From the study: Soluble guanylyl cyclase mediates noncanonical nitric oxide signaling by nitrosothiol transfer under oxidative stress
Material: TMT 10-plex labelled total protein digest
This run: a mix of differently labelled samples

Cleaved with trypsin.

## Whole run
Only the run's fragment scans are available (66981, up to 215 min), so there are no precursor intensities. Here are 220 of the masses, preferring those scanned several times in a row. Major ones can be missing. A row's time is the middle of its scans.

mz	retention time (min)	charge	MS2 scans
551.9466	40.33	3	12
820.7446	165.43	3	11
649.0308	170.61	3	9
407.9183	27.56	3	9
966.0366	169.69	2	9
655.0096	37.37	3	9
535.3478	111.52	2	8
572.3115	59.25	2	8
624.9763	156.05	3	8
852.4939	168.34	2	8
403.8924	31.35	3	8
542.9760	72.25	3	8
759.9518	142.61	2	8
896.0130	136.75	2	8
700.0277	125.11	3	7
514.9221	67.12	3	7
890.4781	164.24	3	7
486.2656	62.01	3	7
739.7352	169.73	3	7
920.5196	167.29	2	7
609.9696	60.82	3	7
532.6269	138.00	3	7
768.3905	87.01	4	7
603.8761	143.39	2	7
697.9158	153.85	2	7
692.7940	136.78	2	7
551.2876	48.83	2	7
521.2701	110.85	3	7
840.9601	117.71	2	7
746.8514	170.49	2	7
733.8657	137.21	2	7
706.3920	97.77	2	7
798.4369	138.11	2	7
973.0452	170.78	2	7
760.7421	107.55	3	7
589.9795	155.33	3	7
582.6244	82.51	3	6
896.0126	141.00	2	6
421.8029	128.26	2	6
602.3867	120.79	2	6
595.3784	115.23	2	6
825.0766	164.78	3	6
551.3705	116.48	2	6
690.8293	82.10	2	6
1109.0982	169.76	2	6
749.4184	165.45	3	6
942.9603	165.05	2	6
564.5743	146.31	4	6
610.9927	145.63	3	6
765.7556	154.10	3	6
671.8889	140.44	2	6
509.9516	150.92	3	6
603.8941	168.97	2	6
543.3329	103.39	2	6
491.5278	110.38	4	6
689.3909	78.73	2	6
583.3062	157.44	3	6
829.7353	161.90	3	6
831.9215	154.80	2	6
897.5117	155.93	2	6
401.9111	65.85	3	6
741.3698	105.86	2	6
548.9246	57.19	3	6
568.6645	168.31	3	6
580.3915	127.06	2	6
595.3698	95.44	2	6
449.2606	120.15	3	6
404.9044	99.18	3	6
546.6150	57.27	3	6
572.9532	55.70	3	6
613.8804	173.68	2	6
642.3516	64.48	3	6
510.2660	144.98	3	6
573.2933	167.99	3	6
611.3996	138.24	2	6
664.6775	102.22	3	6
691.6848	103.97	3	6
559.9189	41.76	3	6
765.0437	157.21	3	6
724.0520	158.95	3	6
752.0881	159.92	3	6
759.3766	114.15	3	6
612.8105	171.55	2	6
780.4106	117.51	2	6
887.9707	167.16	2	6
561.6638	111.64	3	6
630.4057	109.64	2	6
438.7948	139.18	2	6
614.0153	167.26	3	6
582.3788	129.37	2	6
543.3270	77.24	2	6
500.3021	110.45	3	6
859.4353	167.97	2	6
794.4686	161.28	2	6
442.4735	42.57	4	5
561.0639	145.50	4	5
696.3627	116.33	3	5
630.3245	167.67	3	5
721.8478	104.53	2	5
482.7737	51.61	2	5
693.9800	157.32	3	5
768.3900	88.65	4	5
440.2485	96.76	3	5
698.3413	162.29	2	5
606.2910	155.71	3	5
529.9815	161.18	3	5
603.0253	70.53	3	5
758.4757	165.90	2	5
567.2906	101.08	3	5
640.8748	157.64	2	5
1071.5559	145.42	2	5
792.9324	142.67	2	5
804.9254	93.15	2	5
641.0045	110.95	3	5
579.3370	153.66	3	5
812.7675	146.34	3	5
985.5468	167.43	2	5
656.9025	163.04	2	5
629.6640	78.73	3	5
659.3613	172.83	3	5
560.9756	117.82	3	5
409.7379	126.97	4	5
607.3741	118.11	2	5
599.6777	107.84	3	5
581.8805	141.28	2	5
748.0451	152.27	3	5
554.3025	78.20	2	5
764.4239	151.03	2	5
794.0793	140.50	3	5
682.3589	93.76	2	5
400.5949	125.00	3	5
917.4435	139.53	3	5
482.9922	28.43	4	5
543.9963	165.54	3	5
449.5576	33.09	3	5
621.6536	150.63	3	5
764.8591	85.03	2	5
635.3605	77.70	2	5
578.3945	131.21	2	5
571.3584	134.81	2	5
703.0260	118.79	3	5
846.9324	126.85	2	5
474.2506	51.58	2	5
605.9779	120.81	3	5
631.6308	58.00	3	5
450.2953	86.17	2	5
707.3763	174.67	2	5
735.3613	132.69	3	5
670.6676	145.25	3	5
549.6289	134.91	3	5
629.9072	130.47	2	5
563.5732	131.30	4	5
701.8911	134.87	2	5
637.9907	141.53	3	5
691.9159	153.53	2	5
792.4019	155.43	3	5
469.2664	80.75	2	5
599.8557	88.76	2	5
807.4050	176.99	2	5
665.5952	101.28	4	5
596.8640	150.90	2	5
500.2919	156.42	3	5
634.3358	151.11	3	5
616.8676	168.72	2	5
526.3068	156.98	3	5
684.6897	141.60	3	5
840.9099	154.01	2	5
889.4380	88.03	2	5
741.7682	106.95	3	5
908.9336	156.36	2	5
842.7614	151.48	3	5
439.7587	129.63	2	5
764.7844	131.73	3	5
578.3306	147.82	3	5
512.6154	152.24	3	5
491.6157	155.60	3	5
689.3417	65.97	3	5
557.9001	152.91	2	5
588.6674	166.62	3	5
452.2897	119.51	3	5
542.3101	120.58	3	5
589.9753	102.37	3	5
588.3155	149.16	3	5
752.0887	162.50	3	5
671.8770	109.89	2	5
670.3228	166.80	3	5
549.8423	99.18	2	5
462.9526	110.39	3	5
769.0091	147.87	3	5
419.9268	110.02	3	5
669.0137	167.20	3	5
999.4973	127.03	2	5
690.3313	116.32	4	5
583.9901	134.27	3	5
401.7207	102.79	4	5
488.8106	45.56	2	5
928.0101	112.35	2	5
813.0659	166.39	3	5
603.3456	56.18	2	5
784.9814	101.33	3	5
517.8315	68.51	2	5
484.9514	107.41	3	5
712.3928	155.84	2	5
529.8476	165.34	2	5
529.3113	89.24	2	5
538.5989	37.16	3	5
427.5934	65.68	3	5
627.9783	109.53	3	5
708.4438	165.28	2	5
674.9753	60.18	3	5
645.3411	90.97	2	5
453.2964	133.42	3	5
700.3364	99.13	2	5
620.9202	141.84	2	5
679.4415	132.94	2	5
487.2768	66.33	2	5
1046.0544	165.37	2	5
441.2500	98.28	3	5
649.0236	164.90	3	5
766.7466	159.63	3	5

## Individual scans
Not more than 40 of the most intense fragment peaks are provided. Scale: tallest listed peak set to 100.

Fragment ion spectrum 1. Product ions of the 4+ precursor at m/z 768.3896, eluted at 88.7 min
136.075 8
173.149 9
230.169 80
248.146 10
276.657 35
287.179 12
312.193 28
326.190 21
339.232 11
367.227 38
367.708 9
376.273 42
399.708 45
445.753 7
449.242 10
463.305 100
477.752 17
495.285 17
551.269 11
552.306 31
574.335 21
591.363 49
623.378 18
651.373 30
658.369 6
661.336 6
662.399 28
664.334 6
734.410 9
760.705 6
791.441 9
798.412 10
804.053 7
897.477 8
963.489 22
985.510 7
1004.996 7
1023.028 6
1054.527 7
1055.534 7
Peptide: [+229.1629]-HQGVM[+15.9949]VGM[+15.9949]GQK[+229.1629]DSYVGDEAQSK[+229.1629]
Conf.: 99%
Peak identities: 376.273: y1 | 463.305: y2 | 591.363: y3 | 662.399: y4 | 791.441: y5 | 963.489: y7 | 985.510: y14²⁺ | 367.227: b1 | 495.285: b2 | 248.146: b2²⁺ | 552.306: b3 | 276.657: b3²⁺ | 651.373: b4 | 326.190: b4²⁺ | 798.412: b5 | 399.708: b5²⁺ | 897.477: b6 | 449.242: b6²⁺ | 477.752: b7²⁺ | 551.269: b8²⁺ | 1004.996: b14²⁺ | 1054.527: b15²⁺ | 760.705: b17³⁺ | 574.335: y3-NH3 | 287.179: y3-H2O²⁺ | 734.410: b5-CH4SO | 339.232: a1 | 623.378: a4 | 658.369: int GQK[+229.1629]D | 136.075: immonium Y | 230.169: cleaved tag

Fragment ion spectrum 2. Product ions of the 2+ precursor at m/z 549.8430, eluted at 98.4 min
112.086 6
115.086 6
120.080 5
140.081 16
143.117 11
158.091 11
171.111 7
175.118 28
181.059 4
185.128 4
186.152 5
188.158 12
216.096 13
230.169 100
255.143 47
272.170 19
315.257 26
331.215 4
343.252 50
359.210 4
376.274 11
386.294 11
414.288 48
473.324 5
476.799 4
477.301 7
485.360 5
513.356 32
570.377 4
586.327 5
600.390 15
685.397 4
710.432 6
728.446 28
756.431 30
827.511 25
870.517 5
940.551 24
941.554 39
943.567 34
Peptide: [+229.1629]-LAVSQVPR
Conf.: 99%
Peak identities: 175.118: y1 | 272.170: y2 | 586.327: y5 | 685.397: y6 | 756.431: y7 | 343.252: b1 | 414.288: b2 | 513.356: b3 | 600.390: b4 | 728.446: b5 | 827.511: b6 | 158.091: y1-NH3 | 255.143: y2-NH3 | 710.432: b5-H2O | 315.257: a1 | 386.294: a2 | 485.360: a3 | 143.117: int AV-CO | 171.111: int AV | 216.096: int SQ | 112.086: immonium R-NH3 | 230.169: cleaved tag

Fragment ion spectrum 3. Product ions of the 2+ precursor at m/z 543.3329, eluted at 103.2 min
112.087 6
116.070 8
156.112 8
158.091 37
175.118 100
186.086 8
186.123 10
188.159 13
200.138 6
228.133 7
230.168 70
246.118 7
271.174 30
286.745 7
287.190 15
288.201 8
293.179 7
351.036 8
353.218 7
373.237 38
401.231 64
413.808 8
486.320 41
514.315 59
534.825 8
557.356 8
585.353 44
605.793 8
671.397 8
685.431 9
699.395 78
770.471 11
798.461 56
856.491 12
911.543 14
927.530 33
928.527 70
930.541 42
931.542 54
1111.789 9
Peptide: [+229.1629]-GNLANVIR
Conf.: 99%
Peak identities: 175.118: y1 | 288.201: y2 | 685.431: y6 | 287.190: b1 | 401.231: b2 | 514.315: b3 | 585.353: b4 | 699.395: b5 | 798.461: b6 | 911.543: b7 | 158.091: y1-NH3 | 271.174: y2-NH3 | 373.237: a2 | 486.320: a3 | 557.356: a4 | 671.397: a5 | 770.471: a6 | 186.086: int AN | 200.138: int NL-CO | 228.133: int NL | 112.087: immonium R-NH3 | 230.168: cleaved tag

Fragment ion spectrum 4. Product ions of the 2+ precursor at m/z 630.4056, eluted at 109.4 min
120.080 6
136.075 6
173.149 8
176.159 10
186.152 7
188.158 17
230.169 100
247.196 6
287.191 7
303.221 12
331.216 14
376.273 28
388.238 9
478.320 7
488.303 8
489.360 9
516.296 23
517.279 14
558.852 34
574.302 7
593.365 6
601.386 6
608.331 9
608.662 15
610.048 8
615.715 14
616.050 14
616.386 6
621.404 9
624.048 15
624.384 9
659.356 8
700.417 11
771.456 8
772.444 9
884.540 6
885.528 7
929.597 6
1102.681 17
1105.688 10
Peptide: [+229.1629]-TGQLAAIK[+229.1629]
Conf.: 99%
Peak identities: 376.273: y1 | 489.360: y2 | 929.597: y7 | 331.216: b1 | 388.238: b2 | 516.296: b3 | 700.417: b5 | 771.456: b6 | 884.540: b7 | 303.221: a1 | 488.303: a3 | 621.404: p-H2O²⁺ | 230.169: cleaved tag

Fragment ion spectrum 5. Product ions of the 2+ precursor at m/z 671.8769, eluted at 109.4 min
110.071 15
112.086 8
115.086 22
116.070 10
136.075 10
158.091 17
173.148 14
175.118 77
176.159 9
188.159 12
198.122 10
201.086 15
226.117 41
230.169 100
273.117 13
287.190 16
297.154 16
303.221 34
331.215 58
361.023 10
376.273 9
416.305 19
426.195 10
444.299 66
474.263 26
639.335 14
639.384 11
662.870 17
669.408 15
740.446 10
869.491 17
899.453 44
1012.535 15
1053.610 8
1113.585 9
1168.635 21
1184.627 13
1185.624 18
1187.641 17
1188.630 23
Peptide: [+229.1629]-TLPQAEALDR
Conf.: 99%
Peak identities: 175.118: y1 | 474.263: y4 | 899.453: y8 | 1012.535: y9 | 331.215: b1 | 444.299: b2 | 669.408: b4 | 740.446: b5 | 869.491: b6 | 1053.610: b8 | 1168.635: b9 | 158.091: y1-NH3 | 273.117: y2-NH3 | 303.221: a1 | 416.305: a2 | 662.870: p-H2O²⁺ | 198.122: int PQ-CO | 201.086: int AE | 226.117: int PQ | 297.154: int PQA | 426.195: int PQAE | 112.086: immonium R-NH3 | 230.169: cleaved tag

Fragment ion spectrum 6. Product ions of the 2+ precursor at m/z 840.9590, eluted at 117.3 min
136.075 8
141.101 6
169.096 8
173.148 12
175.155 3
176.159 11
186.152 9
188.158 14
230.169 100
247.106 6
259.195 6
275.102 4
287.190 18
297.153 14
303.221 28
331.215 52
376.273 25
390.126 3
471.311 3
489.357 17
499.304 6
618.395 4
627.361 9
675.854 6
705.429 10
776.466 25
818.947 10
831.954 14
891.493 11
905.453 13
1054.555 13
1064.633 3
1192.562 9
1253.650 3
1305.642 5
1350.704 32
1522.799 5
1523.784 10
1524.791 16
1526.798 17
Peptide: [+229.1629]-TPAQYDASELK[+229.1629]
Conf.: 99%
Peak identities: 376.273: y1 | 489.357: y2 | 618.395: y3 | 705.429: y4 | 776.466: y5 | 891.493: y6 | 1054.555: y7 | 1253.650: y9 | 1350.704: y10 | 675.854: y10²⁺ | 331.215: b1 | 499.304: b3 | 627.361: b4 | 905.453: b6 | 1192.562: b9 | 1305.642: b10 | 303.221: a1 | 471.311: a3 | 831.954: p-H2O²⁺ | 141.101: int PA-CO | 169.096: int PA | 297.153: int PAQ | 136.075: immonium Y | 230.169: cleaved tag

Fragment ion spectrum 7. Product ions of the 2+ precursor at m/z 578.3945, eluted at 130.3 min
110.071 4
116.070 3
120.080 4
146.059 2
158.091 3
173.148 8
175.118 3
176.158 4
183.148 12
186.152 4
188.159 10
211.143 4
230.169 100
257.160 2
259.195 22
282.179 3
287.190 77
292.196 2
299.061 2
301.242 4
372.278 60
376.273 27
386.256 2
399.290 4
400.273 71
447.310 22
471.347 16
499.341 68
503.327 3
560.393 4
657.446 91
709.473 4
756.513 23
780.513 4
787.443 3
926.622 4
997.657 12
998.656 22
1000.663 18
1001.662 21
Peptide: [+229.1629]-GIVPLAK[+229.1629]
Conf.: 99%
Peak identities: 376.273: y1 | 447.310: y2 | 560.393: y3 | 657.446: y4 | 756.513: y5 | 287.190: b1 | 400.273: b2 | 499.341: b3 | 709.473: b5 | 780.513: b6 | 259.195: a1 | 372.278: a2 | 471.347: a3 | 183.148: int PL-CO | 211.143: int PL | 282.179: int PLA | 230.169: cleaved tag

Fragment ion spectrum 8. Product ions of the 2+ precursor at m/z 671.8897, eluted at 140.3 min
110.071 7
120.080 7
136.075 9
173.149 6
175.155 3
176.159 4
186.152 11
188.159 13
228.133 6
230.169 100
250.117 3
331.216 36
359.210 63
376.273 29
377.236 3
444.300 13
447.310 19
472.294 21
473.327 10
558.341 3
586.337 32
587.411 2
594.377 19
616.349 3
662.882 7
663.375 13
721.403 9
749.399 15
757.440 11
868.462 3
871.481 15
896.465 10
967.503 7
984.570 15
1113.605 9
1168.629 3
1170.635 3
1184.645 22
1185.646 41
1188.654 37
Peptide: [+229.1629]-ELNYFAK[+229.1629]
Conf.: 99%
Peak identities: 376.273: y1 | 447.310: y2 | 594.377: y3 | 757.440: y4 | 871.481: y5 | 984.570: y6 | 359.210: b1 | 472.294: b2 | 586.337: b3 | 749.399: b4 | 896.465: b5 | 967.503: b6 | 331.216: a1 | 444.300: a2 | 558.341: a3 | 721.403: a4 | 662.882: p-H2O²⁺ | 663.375: p-NH3²⁺ | 228.133: int LN | 120.080: immonium F | 136.075: immonium Y | 230.169: cleaved tag

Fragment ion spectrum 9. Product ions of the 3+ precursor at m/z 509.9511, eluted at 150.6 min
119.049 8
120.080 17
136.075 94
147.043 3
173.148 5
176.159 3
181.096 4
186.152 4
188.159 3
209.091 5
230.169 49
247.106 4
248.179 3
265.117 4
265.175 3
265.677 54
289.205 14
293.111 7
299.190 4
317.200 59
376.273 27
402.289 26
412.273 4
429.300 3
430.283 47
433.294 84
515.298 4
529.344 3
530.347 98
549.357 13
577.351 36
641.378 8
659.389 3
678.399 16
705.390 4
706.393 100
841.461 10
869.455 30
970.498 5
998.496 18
Peptide: [+229.1629]-SIFEYEPGK[+229.1629]
Conf.: 99%
Peak identities: 376.273: y1 | 433.294: y2 | 530.347: y3 | 265.677: y3²⁺ | 659.389: y4 | 317.200: b1 | 430.283: b2 | 577.351: b3 | 706.393: b4 | 869.455: b5 | 998.496: b6 | 641.378: y4-H2O | 412.273: b2-H2O | 289.205: a1 | 402.289: a2 | 549.357: a3 | 678.399: a4 | 841.461: a5 | 970.498: a6 | 265.117: int EY-CO | 293.111: int EY | 120.080: immonium F | 136.075: immonium Y | 230.169: cleaved tag

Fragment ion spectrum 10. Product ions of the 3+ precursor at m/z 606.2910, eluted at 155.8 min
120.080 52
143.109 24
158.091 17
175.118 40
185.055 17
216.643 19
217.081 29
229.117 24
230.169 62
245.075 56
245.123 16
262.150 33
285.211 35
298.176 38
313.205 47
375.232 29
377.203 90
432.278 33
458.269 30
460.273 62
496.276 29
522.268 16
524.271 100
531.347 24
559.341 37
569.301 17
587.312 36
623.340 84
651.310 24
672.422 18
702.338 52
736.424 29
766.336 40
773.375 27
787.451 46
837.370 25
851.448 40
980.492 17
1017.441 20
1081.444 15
Peptide: [+229.1629]-M[+15.9949]FVLDEADEM[+15.9949]LSR
Conf.: 99%
Peak identities: 175.118: y1 | 262.150: y2 | 375.232: y3 | 522.268: y4 | 651.310: y5 | 766.336: y6 | 837.370: y7 | 1081.444: y9 | 377.203: b1 | 524.271: b2 | 623.340: b3 | 736.424: b4 | 851.448: b5 | 980.492: b6 | 158.091: y1-NH3 | 245.123: y2-NH3 | 458.269: y4-CH4SO | 587.312: y5-CH4SO | 702.338: y6-CH4SO | 773.375: y7-CH4SO | 1017.441: y9-CH4SO | 460.273: b2-CH4SO | 559.341: b3-CH4SO | 672.422: b4-CH4SO | 787.451: b5-CH4SO | 496.276: a2 | 217.081: int DE-CO | 229.117: int LD | 245.075: int DE | 120.080: immonium F | 230.169: cleaved tag

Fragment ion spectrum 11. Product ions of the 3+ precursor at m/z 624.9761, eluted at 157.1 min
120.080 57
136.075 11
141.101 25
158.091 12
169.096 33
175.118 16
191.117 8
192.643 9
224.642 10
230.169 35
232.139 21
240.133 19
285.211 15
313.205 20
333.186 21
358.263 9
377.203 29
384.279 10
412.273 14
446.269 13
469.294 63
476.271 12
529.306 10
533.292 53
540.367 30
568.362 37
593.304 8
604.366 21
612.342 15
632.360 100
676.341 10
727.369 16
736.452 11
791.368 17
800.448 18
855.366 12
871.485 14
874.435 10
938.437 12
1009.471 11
Peptide: [+229.1629]-M[+15.9949]VGVPAAFDM[+31.9898]MLTGR
Conf.: 45%
Alternative assignments: [+229.1629]-M[+15.9949]VGVPAAFDMM[+31.9898]LTGR (45%)
Peak identities for the leading candidate: 175.118: y1 | 232.139: y2 | 333.186: y3 | 446.269: y4 | 855.366: y7 | 377.203: b1 | 476.271: b2 | 533.292: b3 | 632.360: b4 | 800.448: b6 | 871.485: b7 | 158.091: y1-NH3 | 412.273: b2-CH4SO | 469.294: b3-CH4SO | 568.362: b4-CH4SO | 736.452: b6-CH4SO | 604.366: a4 | 141.101: int PA-CO | 169.096: int PA | 240.133: int PAA | 120.080: immonium F | 230.169: cleaved tag

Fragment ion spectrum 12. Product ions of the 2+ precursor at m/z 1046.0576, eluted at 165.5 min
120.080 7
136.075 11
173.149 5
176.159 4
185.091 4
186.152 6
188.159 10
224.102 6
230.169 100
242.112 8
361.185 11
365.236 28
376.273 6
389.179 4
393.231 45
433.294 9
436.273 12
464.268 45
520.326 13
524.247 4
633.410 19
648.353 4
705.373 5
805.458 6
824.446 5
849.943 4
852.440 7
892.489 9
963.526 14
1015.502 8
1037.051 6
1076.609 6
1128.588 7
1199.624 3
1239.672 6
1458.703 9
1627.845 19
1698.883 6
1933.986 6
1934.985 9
Peptide: [+229.1629]-YAPSGFYIASGDISGK[+229.1629]
Conf.: 99%
Peak identities: 376.273: y1 | 433.294: y2 | 520.326: y3 | 633.410: y4 | 805.458: y6 | 892.489: y7 | 963.526: y8 | 1076.609: y9 | 1239.672: y10 | 1627.845: y14 | 1698.883: y15 | 849.943: y15²⁺ | 393.231: b1 | 464.268: b2 | 648.353: b4 | 705.373: b5 | 852.440: b6 | 1015.502: b7 | 1128.588: b8 | 1199.624: b9 | 1458.703: b12 | 365.236: a1 | 436.273: a2 | 824.446: a6 | 1037.051: p-H2O²⁺ | 185.091: int PS | 224.102: int PSG-H2O | 242.112: int PSG | 389.179: int PSGF | 120.080: immonium F | 136.075: immonium Y | 230.169: cleaved tag

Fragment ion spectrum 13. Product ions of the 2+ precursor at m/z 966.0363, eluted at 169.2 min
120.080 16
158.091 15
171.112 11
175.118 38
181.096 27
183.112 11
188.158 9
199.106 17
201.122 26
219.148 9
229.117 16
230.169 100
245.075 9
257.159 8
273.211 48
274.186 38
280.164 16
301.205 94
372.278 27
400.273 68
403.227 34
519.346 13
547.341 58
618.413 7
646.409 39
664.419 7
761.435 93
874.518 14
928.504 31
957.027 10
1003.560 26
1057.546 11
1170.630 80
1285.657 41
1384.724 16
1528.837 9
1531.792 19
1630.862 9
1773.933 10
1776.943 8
Peptide: [+229.1629]-AVFVDLEPTVIDEVR
Conf.: 99%
Peak identities: 175.118: y1 | 274.186: y2 | 403.227: y3 | 928.504: y8 | 1057.546: y9 | 1170.630: y10 | 1285.657: y11 | 1384.724: y12 | 1531.792: y13 | 1630.862: y14 | 301.205: b1 | 400.273: b2 | 547.341: b3 | 646.409: b4 | 761.435: b5 | 874.518: b6 | 1003.560: b7 | 1528.837: b12 | 158.091: y1-NH3 | 257.159: y2-NH3 | 273.211: a1 | 372.278: a2 | 519.346: a3 | 618.413: a4 | 957.027: p-H2O²⁺ | 171.112: int PT-CO | 181.096: int PT-H2O | 183.112: int TV-H2O | 199.106: int PT | 201.122: int TV | 229.117: int DL | 245.075: int DE | 120.080: immonium F | 230.169: cleaved tag

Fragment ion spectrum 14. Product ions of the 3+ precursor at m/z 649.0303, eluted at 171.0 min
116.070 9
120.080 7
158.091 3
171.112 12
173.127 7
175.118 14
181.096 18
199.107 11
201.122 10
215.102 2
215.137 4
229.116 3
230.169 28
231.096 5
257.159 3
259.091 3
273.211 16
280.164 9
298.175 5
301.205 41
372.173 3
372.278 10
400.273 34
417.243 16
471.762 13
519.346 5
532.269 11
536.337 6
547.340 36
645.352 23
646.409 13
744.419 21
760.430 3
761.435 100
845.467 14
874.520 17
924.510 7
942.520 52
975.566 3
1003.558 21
Peptide: [+229.1629]-AVFVDLEPTVIDEIR
Conf.: 99%
Peak identities: 175.118: y1 | 417.243: y3 | 532.269: y4 | 645.352: y5 | 744.419: y6 | 845.467: y7 | 942.520: y8 | 471.762: y8²⁺ | 301.205: b1 | 400.273: b2 | 547.340: b3 | 646.409: b4 | 761.435: b5 | 874.520: b6 | 1003.558: b7 | 158.091: y1-NH3 | 924.510: y8-H2O | 273.211: a1 | 372.278: a2 | 519.346: a3 | 975.566: a7 | 171.112: int PT-CO | 173.127: int TV-CO | 181.096: int PT-H2O | 199.107: int PT | 201.122: int TV | 215.102: int VD | 229.116: int DL | 280.164: int PTV-H2O | 298.175: int PTV | 120.080: immonium F | 230.169: cleaved tag

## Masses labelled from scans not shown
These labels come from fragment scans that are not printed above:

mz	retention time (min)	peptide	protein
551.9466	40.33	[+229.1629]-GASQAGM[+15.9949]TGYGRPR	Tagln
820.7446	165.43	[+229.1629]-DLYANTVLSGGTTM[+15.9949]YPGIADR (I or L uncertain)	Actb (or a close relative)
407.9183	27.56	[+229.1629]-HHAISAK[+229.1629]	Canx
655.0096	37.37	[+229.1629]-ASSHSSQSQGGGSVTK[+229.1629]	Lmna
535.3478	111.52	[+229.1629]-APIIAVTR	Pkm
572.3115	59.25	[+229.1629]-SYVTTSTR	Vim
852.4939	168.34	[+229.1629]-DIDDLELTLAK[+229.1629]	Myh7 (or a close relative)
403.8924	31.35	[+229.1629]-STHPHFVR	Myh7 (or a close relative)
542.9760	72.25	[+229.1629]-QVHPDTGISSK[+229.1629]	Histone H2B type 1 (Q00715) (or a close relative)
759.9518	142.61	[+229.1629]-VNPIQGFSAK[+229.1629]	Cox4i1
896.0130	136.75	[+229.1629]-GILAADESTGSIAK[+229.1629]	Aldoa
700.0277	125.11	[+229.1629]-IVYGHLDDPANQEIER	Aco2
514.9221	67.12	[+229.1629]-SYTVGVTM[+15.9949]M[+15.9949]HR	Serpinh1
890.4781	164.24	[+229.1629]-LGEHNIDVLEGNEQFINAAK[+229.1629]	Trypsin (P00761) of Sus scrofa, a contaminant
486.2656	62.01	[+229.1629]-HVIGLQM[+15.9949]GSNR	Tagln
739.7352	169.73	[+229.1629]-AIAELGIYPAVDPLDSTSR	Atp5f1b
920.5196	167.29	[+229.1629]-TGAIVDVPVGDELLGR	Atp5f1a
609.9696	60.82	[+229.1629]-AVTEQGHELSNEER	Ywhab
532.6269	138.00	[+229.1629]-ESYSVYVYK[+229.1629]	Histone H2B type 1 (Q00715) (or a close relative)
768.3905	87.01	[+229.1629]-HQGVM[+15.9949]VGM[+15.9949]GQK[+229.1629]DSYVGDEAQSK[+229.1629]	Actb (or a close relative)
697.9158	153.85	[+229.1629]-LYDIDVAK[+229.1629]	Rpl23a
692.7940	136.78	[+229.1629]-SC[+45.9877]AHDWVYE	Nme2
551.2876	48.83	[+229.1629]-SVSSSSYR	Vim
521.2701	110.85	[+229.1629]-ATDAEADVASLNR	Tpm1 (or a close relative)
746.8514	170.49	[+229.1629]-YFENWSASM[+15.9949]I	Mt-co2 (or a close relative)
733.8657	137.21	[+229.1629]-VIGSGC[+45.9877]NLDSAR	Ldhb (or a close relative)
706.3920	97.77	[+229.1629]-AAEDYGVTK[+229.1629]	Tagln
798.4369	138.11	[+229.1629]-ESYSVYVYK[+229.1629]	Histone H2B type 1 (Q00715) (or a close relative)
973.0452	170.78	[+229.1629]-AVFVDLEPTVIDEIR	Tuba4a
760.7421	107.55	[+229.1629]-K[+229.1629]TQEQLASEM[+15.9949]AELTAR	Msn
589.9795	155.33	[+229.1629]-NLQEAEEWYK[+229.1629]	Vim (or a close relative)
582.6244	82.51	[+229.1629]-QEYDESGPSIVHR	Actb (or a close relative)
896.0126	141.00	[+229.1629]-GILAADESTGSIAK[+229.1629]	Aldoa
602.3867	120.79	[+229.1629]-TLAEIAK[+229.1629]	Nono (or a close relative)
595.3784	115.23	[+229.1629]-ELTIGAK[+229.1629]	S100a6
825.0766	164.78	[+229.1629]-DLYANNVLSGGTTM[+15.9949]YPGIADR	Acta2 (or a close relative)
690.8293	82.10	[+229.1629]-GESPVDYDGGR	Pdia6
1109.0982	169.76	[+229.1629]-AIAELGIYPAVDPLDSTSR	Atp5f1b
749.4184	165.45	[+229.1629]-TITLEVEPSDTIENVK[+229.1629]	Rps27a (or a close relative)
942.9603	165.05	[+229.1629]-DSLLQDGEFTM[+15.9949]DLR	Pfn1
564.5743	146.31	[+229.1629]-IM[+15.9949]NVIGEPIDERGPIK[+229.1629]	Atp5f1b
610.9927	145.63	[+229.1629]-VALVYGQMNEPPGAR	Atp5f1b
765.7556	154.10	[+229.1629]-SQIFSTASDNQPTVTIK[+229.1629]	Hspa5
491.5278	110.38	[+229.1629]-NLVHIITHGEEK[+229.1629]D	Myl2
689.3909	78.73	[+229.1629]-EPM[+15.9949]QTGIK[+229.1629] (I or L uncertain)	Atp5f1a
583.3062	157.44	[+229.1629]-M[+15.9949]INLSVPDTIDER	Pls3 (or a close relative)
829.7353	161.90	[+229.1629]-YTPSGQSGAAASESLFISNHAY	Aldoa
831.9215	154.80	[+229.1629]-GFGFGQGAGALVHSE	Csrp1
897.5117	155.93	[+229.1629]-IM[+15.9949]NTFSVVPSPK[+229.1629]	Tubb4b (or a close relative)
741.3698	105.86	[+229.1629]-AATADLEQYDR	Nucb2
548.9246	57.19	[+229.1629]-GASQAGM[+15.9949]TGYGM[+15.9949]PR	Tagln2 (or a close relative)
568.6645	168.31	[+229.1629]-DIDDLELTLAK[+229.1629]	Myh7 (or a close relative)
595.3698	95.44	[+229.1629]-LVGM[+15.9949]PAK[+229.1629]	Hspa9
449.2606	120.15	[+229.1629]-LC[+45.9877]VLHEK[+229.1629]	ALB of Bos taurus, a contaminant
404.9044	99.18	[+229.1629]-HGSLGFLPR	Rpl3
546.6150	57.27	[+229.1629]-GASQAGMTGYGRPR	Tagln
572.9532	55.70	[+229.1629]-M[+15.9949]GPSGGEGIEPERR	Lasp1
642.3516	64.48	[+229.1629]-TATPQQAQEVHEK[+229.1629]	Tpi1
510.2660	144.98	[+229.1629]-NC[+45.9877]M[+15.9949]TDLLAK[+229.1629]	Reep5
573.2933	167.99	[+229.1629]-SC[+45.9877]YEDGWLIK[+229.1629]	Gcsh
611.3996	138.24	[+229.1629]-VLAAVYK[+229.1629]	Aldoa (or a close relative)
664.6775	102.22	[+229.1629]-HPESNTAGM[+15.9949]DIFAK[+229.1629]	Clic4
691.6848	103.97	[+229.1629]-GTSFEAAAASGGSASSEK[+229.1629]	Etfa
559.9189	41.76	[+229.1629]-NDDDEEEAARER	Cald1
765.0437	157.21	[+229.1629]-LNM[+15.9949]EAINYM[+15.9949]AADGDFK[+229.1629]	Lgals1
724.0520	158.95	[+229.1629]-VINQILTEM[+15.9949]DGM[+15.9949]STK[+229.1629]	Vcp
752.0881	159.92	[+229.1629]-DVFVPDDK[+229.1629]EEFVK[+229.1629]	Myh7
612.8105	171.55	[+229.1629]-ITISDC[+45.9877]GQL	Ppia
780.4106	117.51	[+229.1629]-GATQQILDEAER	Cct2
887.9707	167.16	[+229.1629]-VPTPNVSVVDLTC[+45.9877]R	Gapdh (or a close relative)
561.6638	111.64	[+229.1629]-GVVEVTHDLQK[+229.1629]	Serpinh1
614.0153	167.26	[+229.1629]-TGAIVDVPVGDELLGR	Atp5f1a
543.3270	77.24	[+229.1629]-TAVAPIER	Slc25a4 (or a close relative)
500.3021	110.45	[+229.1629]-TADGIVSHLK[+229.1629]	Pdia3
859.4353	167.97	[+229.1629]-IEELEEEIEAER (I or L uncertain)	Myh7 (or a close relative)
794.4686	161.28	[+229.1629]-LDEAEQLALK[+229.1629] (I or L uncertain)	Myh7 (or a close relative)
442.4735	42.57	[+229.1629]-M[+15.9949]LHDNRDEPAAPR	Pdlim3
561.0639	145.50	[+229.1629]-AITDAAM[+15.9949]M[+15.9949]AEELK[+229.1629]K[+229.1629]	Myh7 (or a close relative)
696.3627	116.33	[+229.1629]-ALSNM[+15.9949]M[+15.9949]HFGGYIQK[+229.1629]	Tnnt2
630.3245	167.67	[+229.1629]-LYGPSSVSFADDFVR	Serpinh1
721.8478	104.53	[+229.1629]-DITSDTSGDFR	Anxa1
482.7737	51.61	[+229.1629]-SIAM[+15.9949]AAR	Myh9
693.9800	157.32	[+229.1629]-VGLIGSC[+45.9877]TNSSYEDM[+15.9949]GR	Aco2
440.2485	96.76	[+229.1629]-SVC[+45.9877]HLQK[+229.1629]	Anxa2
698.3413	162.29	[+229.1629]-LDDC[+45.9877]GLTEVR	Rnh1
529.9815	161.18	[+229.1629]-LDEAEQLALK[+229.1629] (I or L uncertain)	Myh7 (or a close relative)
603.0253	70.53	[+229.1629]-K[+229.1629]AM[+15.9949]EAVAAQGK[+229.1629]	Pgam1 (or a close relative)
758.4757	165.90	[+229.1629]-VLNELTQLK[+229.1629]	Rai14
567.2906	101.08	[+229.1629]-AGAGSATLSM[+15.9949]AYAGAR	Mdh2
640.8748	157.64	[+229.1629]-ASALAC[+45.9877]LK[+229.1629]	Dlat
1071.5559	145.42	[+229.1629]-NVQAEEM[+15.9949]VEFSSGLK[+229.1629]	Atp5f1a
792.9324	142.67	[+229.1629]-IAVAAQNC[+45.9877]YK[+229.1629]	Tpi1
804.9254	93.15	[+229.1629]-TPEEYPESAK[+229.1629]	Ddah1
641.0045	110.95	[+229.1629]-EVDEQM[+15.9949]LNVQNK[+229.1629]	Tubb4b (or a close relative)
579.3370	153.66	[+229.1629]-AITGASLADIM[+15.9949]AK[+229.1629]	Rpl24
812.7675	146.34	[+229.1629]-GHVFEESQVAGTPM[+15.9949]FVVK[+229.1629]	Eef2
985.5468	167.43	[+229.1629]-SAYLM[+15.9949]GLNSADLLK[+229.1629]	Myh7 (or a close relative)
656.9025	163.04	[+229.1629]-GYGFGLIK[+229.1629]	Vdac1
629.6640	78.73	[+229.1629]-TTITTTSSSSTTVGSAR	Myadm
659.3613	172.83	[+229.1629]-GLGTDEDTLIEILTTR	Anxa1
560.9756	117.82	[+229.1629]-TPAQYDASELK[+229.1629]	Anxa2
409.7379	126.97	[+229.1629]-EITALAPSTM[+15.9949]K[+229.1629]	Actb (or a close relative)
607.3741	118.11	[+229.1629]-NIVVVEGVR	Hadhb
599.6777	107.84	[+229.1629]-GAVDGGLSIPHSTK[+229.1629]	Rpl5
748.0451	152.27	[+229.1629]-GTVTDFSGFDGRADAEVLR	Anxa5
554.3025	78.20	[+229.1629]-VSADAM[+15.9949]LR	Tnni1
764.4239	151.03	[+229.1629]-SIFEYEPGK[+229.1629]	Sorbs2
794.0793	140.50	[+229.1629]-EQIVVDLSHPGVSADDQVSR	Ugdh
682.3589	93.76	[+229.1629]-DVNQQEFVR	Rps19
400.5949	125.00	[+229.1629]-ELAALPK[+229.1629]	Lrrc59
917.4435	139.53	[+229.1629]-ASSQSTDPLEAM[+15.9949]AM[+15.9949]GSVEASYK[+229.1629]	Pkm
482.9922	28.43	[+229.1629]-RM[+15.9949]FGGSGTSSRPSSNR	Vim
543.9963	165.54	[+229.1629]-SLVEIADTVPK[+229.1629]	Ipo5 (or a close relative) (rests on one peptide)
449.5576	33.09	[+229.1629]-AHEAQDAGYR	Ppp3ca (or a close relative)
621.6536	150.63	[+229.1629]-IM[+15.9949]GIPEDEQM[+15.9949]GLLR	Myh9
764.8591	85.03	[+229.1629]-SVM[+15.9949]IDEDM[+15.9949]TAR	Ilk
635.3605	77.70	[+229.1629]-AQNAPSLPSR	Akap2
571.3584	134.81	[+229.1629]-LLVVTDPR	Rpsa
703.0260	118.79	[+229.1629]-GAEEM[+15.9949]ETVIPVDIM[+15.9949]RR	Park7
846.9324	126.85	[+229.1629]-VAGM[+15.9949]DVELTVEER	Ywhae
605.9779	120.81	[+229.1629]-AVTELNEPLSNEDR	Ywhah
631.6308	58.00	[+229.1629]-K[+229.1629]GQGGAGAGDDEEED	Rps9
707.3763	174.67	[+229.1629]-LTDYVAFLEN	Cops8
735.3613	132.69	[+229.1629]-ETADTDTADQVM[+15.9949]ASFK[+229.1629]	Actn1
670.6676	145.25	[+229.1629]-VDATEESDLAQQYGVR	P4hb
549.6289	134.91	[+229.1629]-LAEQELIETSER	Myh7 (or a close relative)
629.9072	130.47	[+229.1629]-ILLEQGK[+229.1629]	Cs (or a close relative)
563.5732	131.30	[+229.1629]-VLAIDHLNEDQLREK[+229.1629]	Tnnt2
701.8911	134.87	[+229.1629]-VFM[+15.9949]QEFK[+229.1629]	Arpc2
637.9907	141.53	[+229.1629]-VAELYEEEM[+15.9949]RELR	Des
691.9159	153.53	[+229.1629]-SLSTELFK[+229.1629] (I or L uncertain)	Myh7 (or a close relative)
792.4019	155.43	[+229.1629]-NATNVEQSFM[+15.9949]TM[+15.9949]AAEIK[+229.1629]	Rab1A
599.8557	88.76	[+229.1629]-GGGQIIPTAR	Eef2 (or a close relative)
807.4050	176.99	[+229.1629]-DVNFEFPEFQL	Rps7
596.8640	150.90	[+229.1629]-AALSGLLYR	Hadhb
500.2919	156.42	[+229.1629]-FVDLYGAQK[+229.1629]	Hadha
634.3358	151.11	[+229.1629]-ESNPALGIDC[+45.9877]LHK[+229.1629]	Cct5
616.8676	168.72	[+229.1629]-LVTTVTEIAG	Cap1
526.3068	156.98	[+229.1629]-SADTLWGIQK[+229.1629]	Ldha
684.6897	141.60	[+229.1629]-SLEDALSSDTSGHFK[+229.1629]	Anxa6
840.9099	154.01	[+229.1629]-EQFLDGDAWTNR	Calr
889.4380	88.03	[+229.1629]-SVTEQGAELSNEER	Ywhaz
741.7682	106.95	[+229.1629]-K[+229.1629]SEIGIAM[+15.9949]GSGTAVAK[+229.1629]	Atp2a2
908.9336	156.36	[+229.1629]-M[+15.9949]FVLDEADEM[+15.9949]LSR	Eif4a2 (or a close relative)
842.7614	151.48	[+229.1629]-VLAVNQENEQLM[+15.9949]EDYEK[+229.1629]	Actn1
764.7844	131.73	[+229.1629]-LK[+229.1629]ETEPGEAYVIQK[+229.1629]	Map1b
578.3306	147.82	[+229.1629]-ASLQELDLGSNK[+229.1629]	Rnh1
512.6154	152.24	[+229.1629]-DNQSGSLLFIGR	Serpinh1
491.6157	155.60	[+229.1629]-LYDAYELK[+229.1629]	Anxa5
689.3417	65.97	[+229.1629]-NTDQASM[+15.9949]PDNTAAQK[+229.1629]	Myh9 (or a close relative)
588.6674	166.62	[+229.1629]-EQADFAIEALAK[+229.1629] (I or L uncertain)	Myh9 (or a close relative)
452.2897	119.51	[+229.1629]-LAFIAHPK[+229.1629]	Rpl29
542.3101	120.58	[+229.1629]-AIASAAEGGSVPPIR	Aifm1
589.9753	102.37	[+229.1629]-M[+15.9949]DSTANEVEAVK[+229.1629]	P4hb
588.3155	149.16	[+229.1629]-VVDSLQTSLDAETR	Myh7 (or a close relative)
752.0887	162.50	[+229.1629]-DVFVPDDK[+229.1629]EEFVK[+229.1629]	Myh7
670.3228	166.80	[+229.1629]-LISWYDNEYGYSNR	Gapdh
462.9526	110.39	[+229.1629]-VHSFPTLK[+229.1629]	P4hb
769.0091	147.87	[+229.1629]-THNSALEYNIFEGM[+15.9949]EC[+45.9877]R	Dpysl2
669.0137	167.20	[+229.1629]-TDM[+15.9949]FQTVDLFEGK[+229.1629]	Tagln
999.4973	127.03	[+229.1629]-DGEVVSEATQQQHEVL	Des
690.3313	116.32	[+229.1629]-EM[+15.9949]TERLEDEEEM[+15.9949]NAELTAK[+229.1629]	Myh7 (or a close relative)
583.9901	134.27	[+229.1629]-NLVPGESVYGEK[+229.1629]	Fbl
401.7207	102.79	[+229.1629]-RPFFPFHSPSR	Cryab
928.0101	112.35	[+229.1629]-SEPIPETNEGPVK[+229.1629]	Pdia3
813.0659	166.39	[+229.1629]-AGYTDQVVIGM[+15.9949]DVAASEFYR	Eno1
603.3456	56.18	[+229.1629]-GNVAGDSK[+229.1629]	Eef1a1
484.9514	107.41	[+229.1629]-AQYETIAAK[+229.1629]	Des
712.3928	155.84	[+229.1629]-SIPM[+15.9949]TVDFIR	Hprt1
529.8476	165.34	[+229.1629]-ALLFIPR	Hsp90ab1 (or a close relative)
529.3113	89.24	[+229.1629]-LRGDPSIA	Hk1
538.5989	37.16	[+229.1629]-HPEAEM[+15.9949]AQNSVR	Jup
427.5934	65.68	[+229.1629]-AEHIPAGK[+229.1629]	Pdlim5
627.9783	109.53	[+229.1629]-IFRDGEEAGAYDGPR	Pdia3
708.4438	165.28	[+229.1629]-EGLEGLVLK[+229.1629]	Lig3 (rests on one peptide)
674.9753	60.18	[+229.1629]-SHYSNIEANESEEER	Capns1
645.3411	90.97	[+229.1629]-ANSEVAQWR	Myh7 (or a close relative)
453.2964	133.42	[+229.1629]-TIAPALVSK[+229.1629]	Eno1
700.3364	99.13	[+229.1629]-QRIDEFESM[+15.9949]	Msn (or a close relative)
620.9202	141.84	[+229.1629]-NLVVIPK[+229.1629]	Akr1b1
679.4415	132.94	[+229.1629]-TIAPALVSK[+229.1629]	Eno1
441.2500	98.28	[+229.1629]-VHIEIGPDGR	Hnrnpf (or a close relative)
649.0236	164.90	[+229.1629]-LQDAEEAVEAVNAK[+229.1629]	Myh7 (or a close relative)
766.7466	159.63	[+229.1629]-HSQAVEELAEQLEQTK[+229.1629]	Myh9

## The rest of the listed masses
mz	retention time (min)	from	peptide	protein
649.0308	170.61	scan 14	[+229.1629]-AVFVDLEPTVIDEIR	Tuba4a
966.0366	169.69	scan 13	[+229.1629]-AVFVDLEPTVIDEVR	Tuba1a (or a close relative)
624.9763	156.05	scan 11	[+229.1629]-M[+15.9949]VGVPAAFDM[+31.9898]MLTGR (site uncertain)	Hadha
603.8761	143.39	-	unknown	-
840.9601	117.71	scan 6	[+229.1629]-TPAQYDASELK[+229.1629]	Anxa2
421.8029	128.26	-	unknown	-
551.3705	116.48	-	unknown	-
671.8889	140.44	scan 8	[+229.1629]-ELNYFAK[+229.1629]	Pgk1
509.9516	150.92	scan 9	[+229.1629]-SIFEYEPGK[+229.1629]	Sorbs2
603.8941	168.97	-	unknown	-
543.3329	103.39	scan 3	[+229.1629]-GNLANVIR	Slc25a4 (or a close relative)
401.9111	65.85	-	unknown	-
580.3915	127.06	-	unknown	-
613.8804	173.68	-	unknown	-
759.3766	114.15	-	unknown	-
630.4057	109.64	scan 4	[+229.1629]-TGQLAAIK[+229.1629]	Mink1 (or a close relative)
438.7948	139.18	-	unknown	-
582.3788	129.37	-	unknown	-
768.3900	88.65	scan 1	[+229.1629]-HQGVM[+15.9949]VGM[+15.9949]GQK[+229.1629]DSYVGDEAQSK[+229.1629]	Actb (or a close relative)
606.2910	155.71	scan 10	[+229.1629]-M[+15.9949]FVLDEADEM[+15.9949]LSR	Eif4a2 (or a close relative)
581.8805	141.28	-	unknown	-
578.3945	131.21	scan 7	[+229.1629]-GIVPLAK[+229.1629]	Pdia3
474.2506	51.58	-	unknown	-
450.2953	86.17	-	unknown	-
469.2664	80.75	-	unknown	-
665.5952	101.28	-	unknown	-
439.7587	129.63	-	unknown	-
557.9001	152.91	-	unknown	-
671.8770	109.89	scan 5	[+229.1629]-TLPQAEALDR	Ak3
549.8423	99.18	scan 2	[+229.1629]-LAVSQVPR	Tkt
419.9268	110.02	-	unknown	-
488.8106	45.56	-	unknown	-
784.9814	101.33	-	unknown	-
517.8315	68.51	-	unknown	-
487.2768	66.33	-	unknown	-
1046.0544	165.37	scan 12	[+229.1629]-YAPSGFYIASGDISGK[+229.1629]	Wdr1

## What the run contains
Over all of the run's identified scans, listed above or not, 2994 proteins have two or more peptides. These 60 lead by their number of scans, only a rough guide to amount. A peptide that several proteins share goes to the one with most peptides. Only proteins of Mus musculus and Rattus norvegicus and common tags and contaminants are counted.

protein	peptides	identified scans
Actin, cytoplasmic 1 (Actb, P60711, Rattus norvegicus)	34	928
Myosin-7 (Myh7, P02564, Rattus norvegicus)	154	840
Myosin-9 (Myh9, Q62812, Rattus norvegicus)	139	531
Vimentin (Vim, P31000, Rattus norvegicus)	64	529
Vinculin (Vcl, P85972, Rattus norvegicus)	88	417
ATP synthase F(1) complex subunit alpha, mitochondrial (Atp5f1a, P15999, Rattus norvegicus)	39	385
ATP synthase F(1) complex catalytic subunit beta, mitochondrial (Atp5f1b, P10719, Rattus norvegicus)	22	362
Plectin (Plec, P30427, Rattus norvegicus)	229	336
Tubulin beta-4B chain (Tubb4b, Q6P9T8, Rattus norvegicus)	25	325
Heat shock cognate 71 kDa protein (Hspa8, P63018, Rattus norvegicus)	41	299
Alpha-actinin-4 (Actn4, Q9QXQ0, Rattus norvegicus)	59	253
Desmin (Des, P48675, Rattus norvegicus)	41	251
Spectrin alpha chain, non-erythrocytic 1 (Sptan1, P16086, Rattus norvegicus)	123	243
Heat shock protein HSP 90-alpha (Hsp90aa1, P82995, Rattus norvegicus)	45	233
Endoplasmic reticulum chaperone BiP (Hspa5, P06761, Rattus norvegicus)	47	222
Glyceraldehyde-3-phosphate dehydrogenase (Gapdh, P04797, Rattus norvegicus)	21	222
Prelamin-A/C (Lmna, P48679, Rattus norvegicus)	59	219
Pyruvate kinase PKM (Pkm, P11980, Rattus norvegicus)	33	218
Elongation factor 2 (Eef2, P05197, Rattus norvegicus)	45	213
Endoplasmin (Hsp90b1, Q66HD0, Rattus norvegicus)	44	199
Moesin (Msn, O35763, Rattus norvegicus)	54	188
Myosin-10 (Myh10, Q61879, Mus musculus)	94	187
Annexin A6 (Anxa6, P48037, Rattus norvegicus)	52	179
Transitional endoplasmic reticulum ATPase (Vcp, P46462, Rattus norvegicus)	52	178
Tropomyosin alpha-1 chain (Tpm1, P04692, Rattus norvegicus)	42	175
Protein disulfide-isomerase A3 (Pdia3, P11598, Rattus norvegicus)	36	175
Transgelin (Tagln, P31232, Rattus norvegicus)	19	171
Fructose-bisphosphate aldolase A (Aldoa, P05065, Rattus norvegicus)	31	168
Alpha-enolase (Eno1, P04764, Rattus norvegicus)	32	166
Protein disulfide-isomerase (P4hb, P04785, Rattus norvegicus)	31	165
Non-muscle caldesmon (Cald1, Q62736, Rattus norvegicus)	45	163
Cytoplasmic dynein 1 heavy chain 1 (Dync1h1, P38650, Rattus norvegicus)	121	161
Phosphoglycerate kinase 1 (Pgk1, P16617, Rattus norvegicus)	29	161
60 kDa heat shock protein, mitochondrial (Hspd1, P63039, Rattus norvegicus)	41	155
Sodium/potassium-transporting ATPase subunit alpha-1 (Atp1a1, P06685, Rattus norvegicus)	45	152
Annexin A2 (Anxa2, Q07936, Rattus norvegicus)	35	150
Serpin H1 (Serpinh1, P29457, Rattus norvegicus)	22	150
Clathrin heavy chain 1 (Cltc, P11442, Rattus norvegicus)	53	144
Hexokinase-1 (Hk1, P05708, Rattus norvegicus)	44	143
Dihydropyrimidinase-related protein 2 (Dpysl2, P47942, Rattus norvegicus)	26	143
L-lactate dehydrogenase B chain (Ldhb, P42123, Rattus norvegicus)	20	143
Elongation factor 1-alpha 1 (Eef1a1, P62630, Rattus norvegicus)	25	136
Malate dehydrogenase, mitochondrial (Mdh2, P04636, Rattus norvegicus)	19	135
Tubulin alpha-1A chain (Tuba1a, P68370, Rattus norvegicus) (or a close relative)	23	134
Ubiquitin-ribosomal protein eS31 fusion protein (Rps27a, P62982, Rattus norvegicus)	7	131
Aconitate hydratase, mitochondrial (Aco2, Q9ER34, Rattus norvegicus)	37	129
Myosin-binding protein C, cardiac-type (Mybpc3, P56741, Rattus norvegicus)	53	126
Major vault protein (Mvp, Q62667, Rattus norvegicus)	48	123
Trifunctional enzyme subunit alpha, mitochondrial (Hadha, Q64428, Rattus norvegicus)	30	123
Sarcoplasmic/endoplasmic reticulum calcium ATPase 2 (Atp2a2, P11507, Rattus norvegicus)	42	121
Annexin A5 (Anxa5, P14668, Rattus norvegicus)	29	120
Fatty acid synthase (Fasn, P12785, Rattus norvegicus)	59	118
Myosin-11 (Fragments) (Myh11, Q63862, Rattus norvegicus)	48	118
Stress-70 protein, mitochondrial (Hspa9, P48721, Rattus norvegicus)	41	118
Fibronectin (Fn1, P04937, Rattus norvegicus)	48	116
14-3-3 protein epsilon (Ywhae, P62260, Rattus norvegicus)	20	114
Alpha-actinin-1 (Actn1, Q9Z1P2, Rattus norvegicus)	31	112
L-lactate dehydrogenase A chain (Ldha, P04642, Rattus norvegicus)	18	109
Actin, alpha skeletal muscle (Acta1, P68136, Rattus norvegicus)	12	109
Kinesin-1 heavy chain (Kif5b, Q2PQA9, Rattus norvegicus)	50	105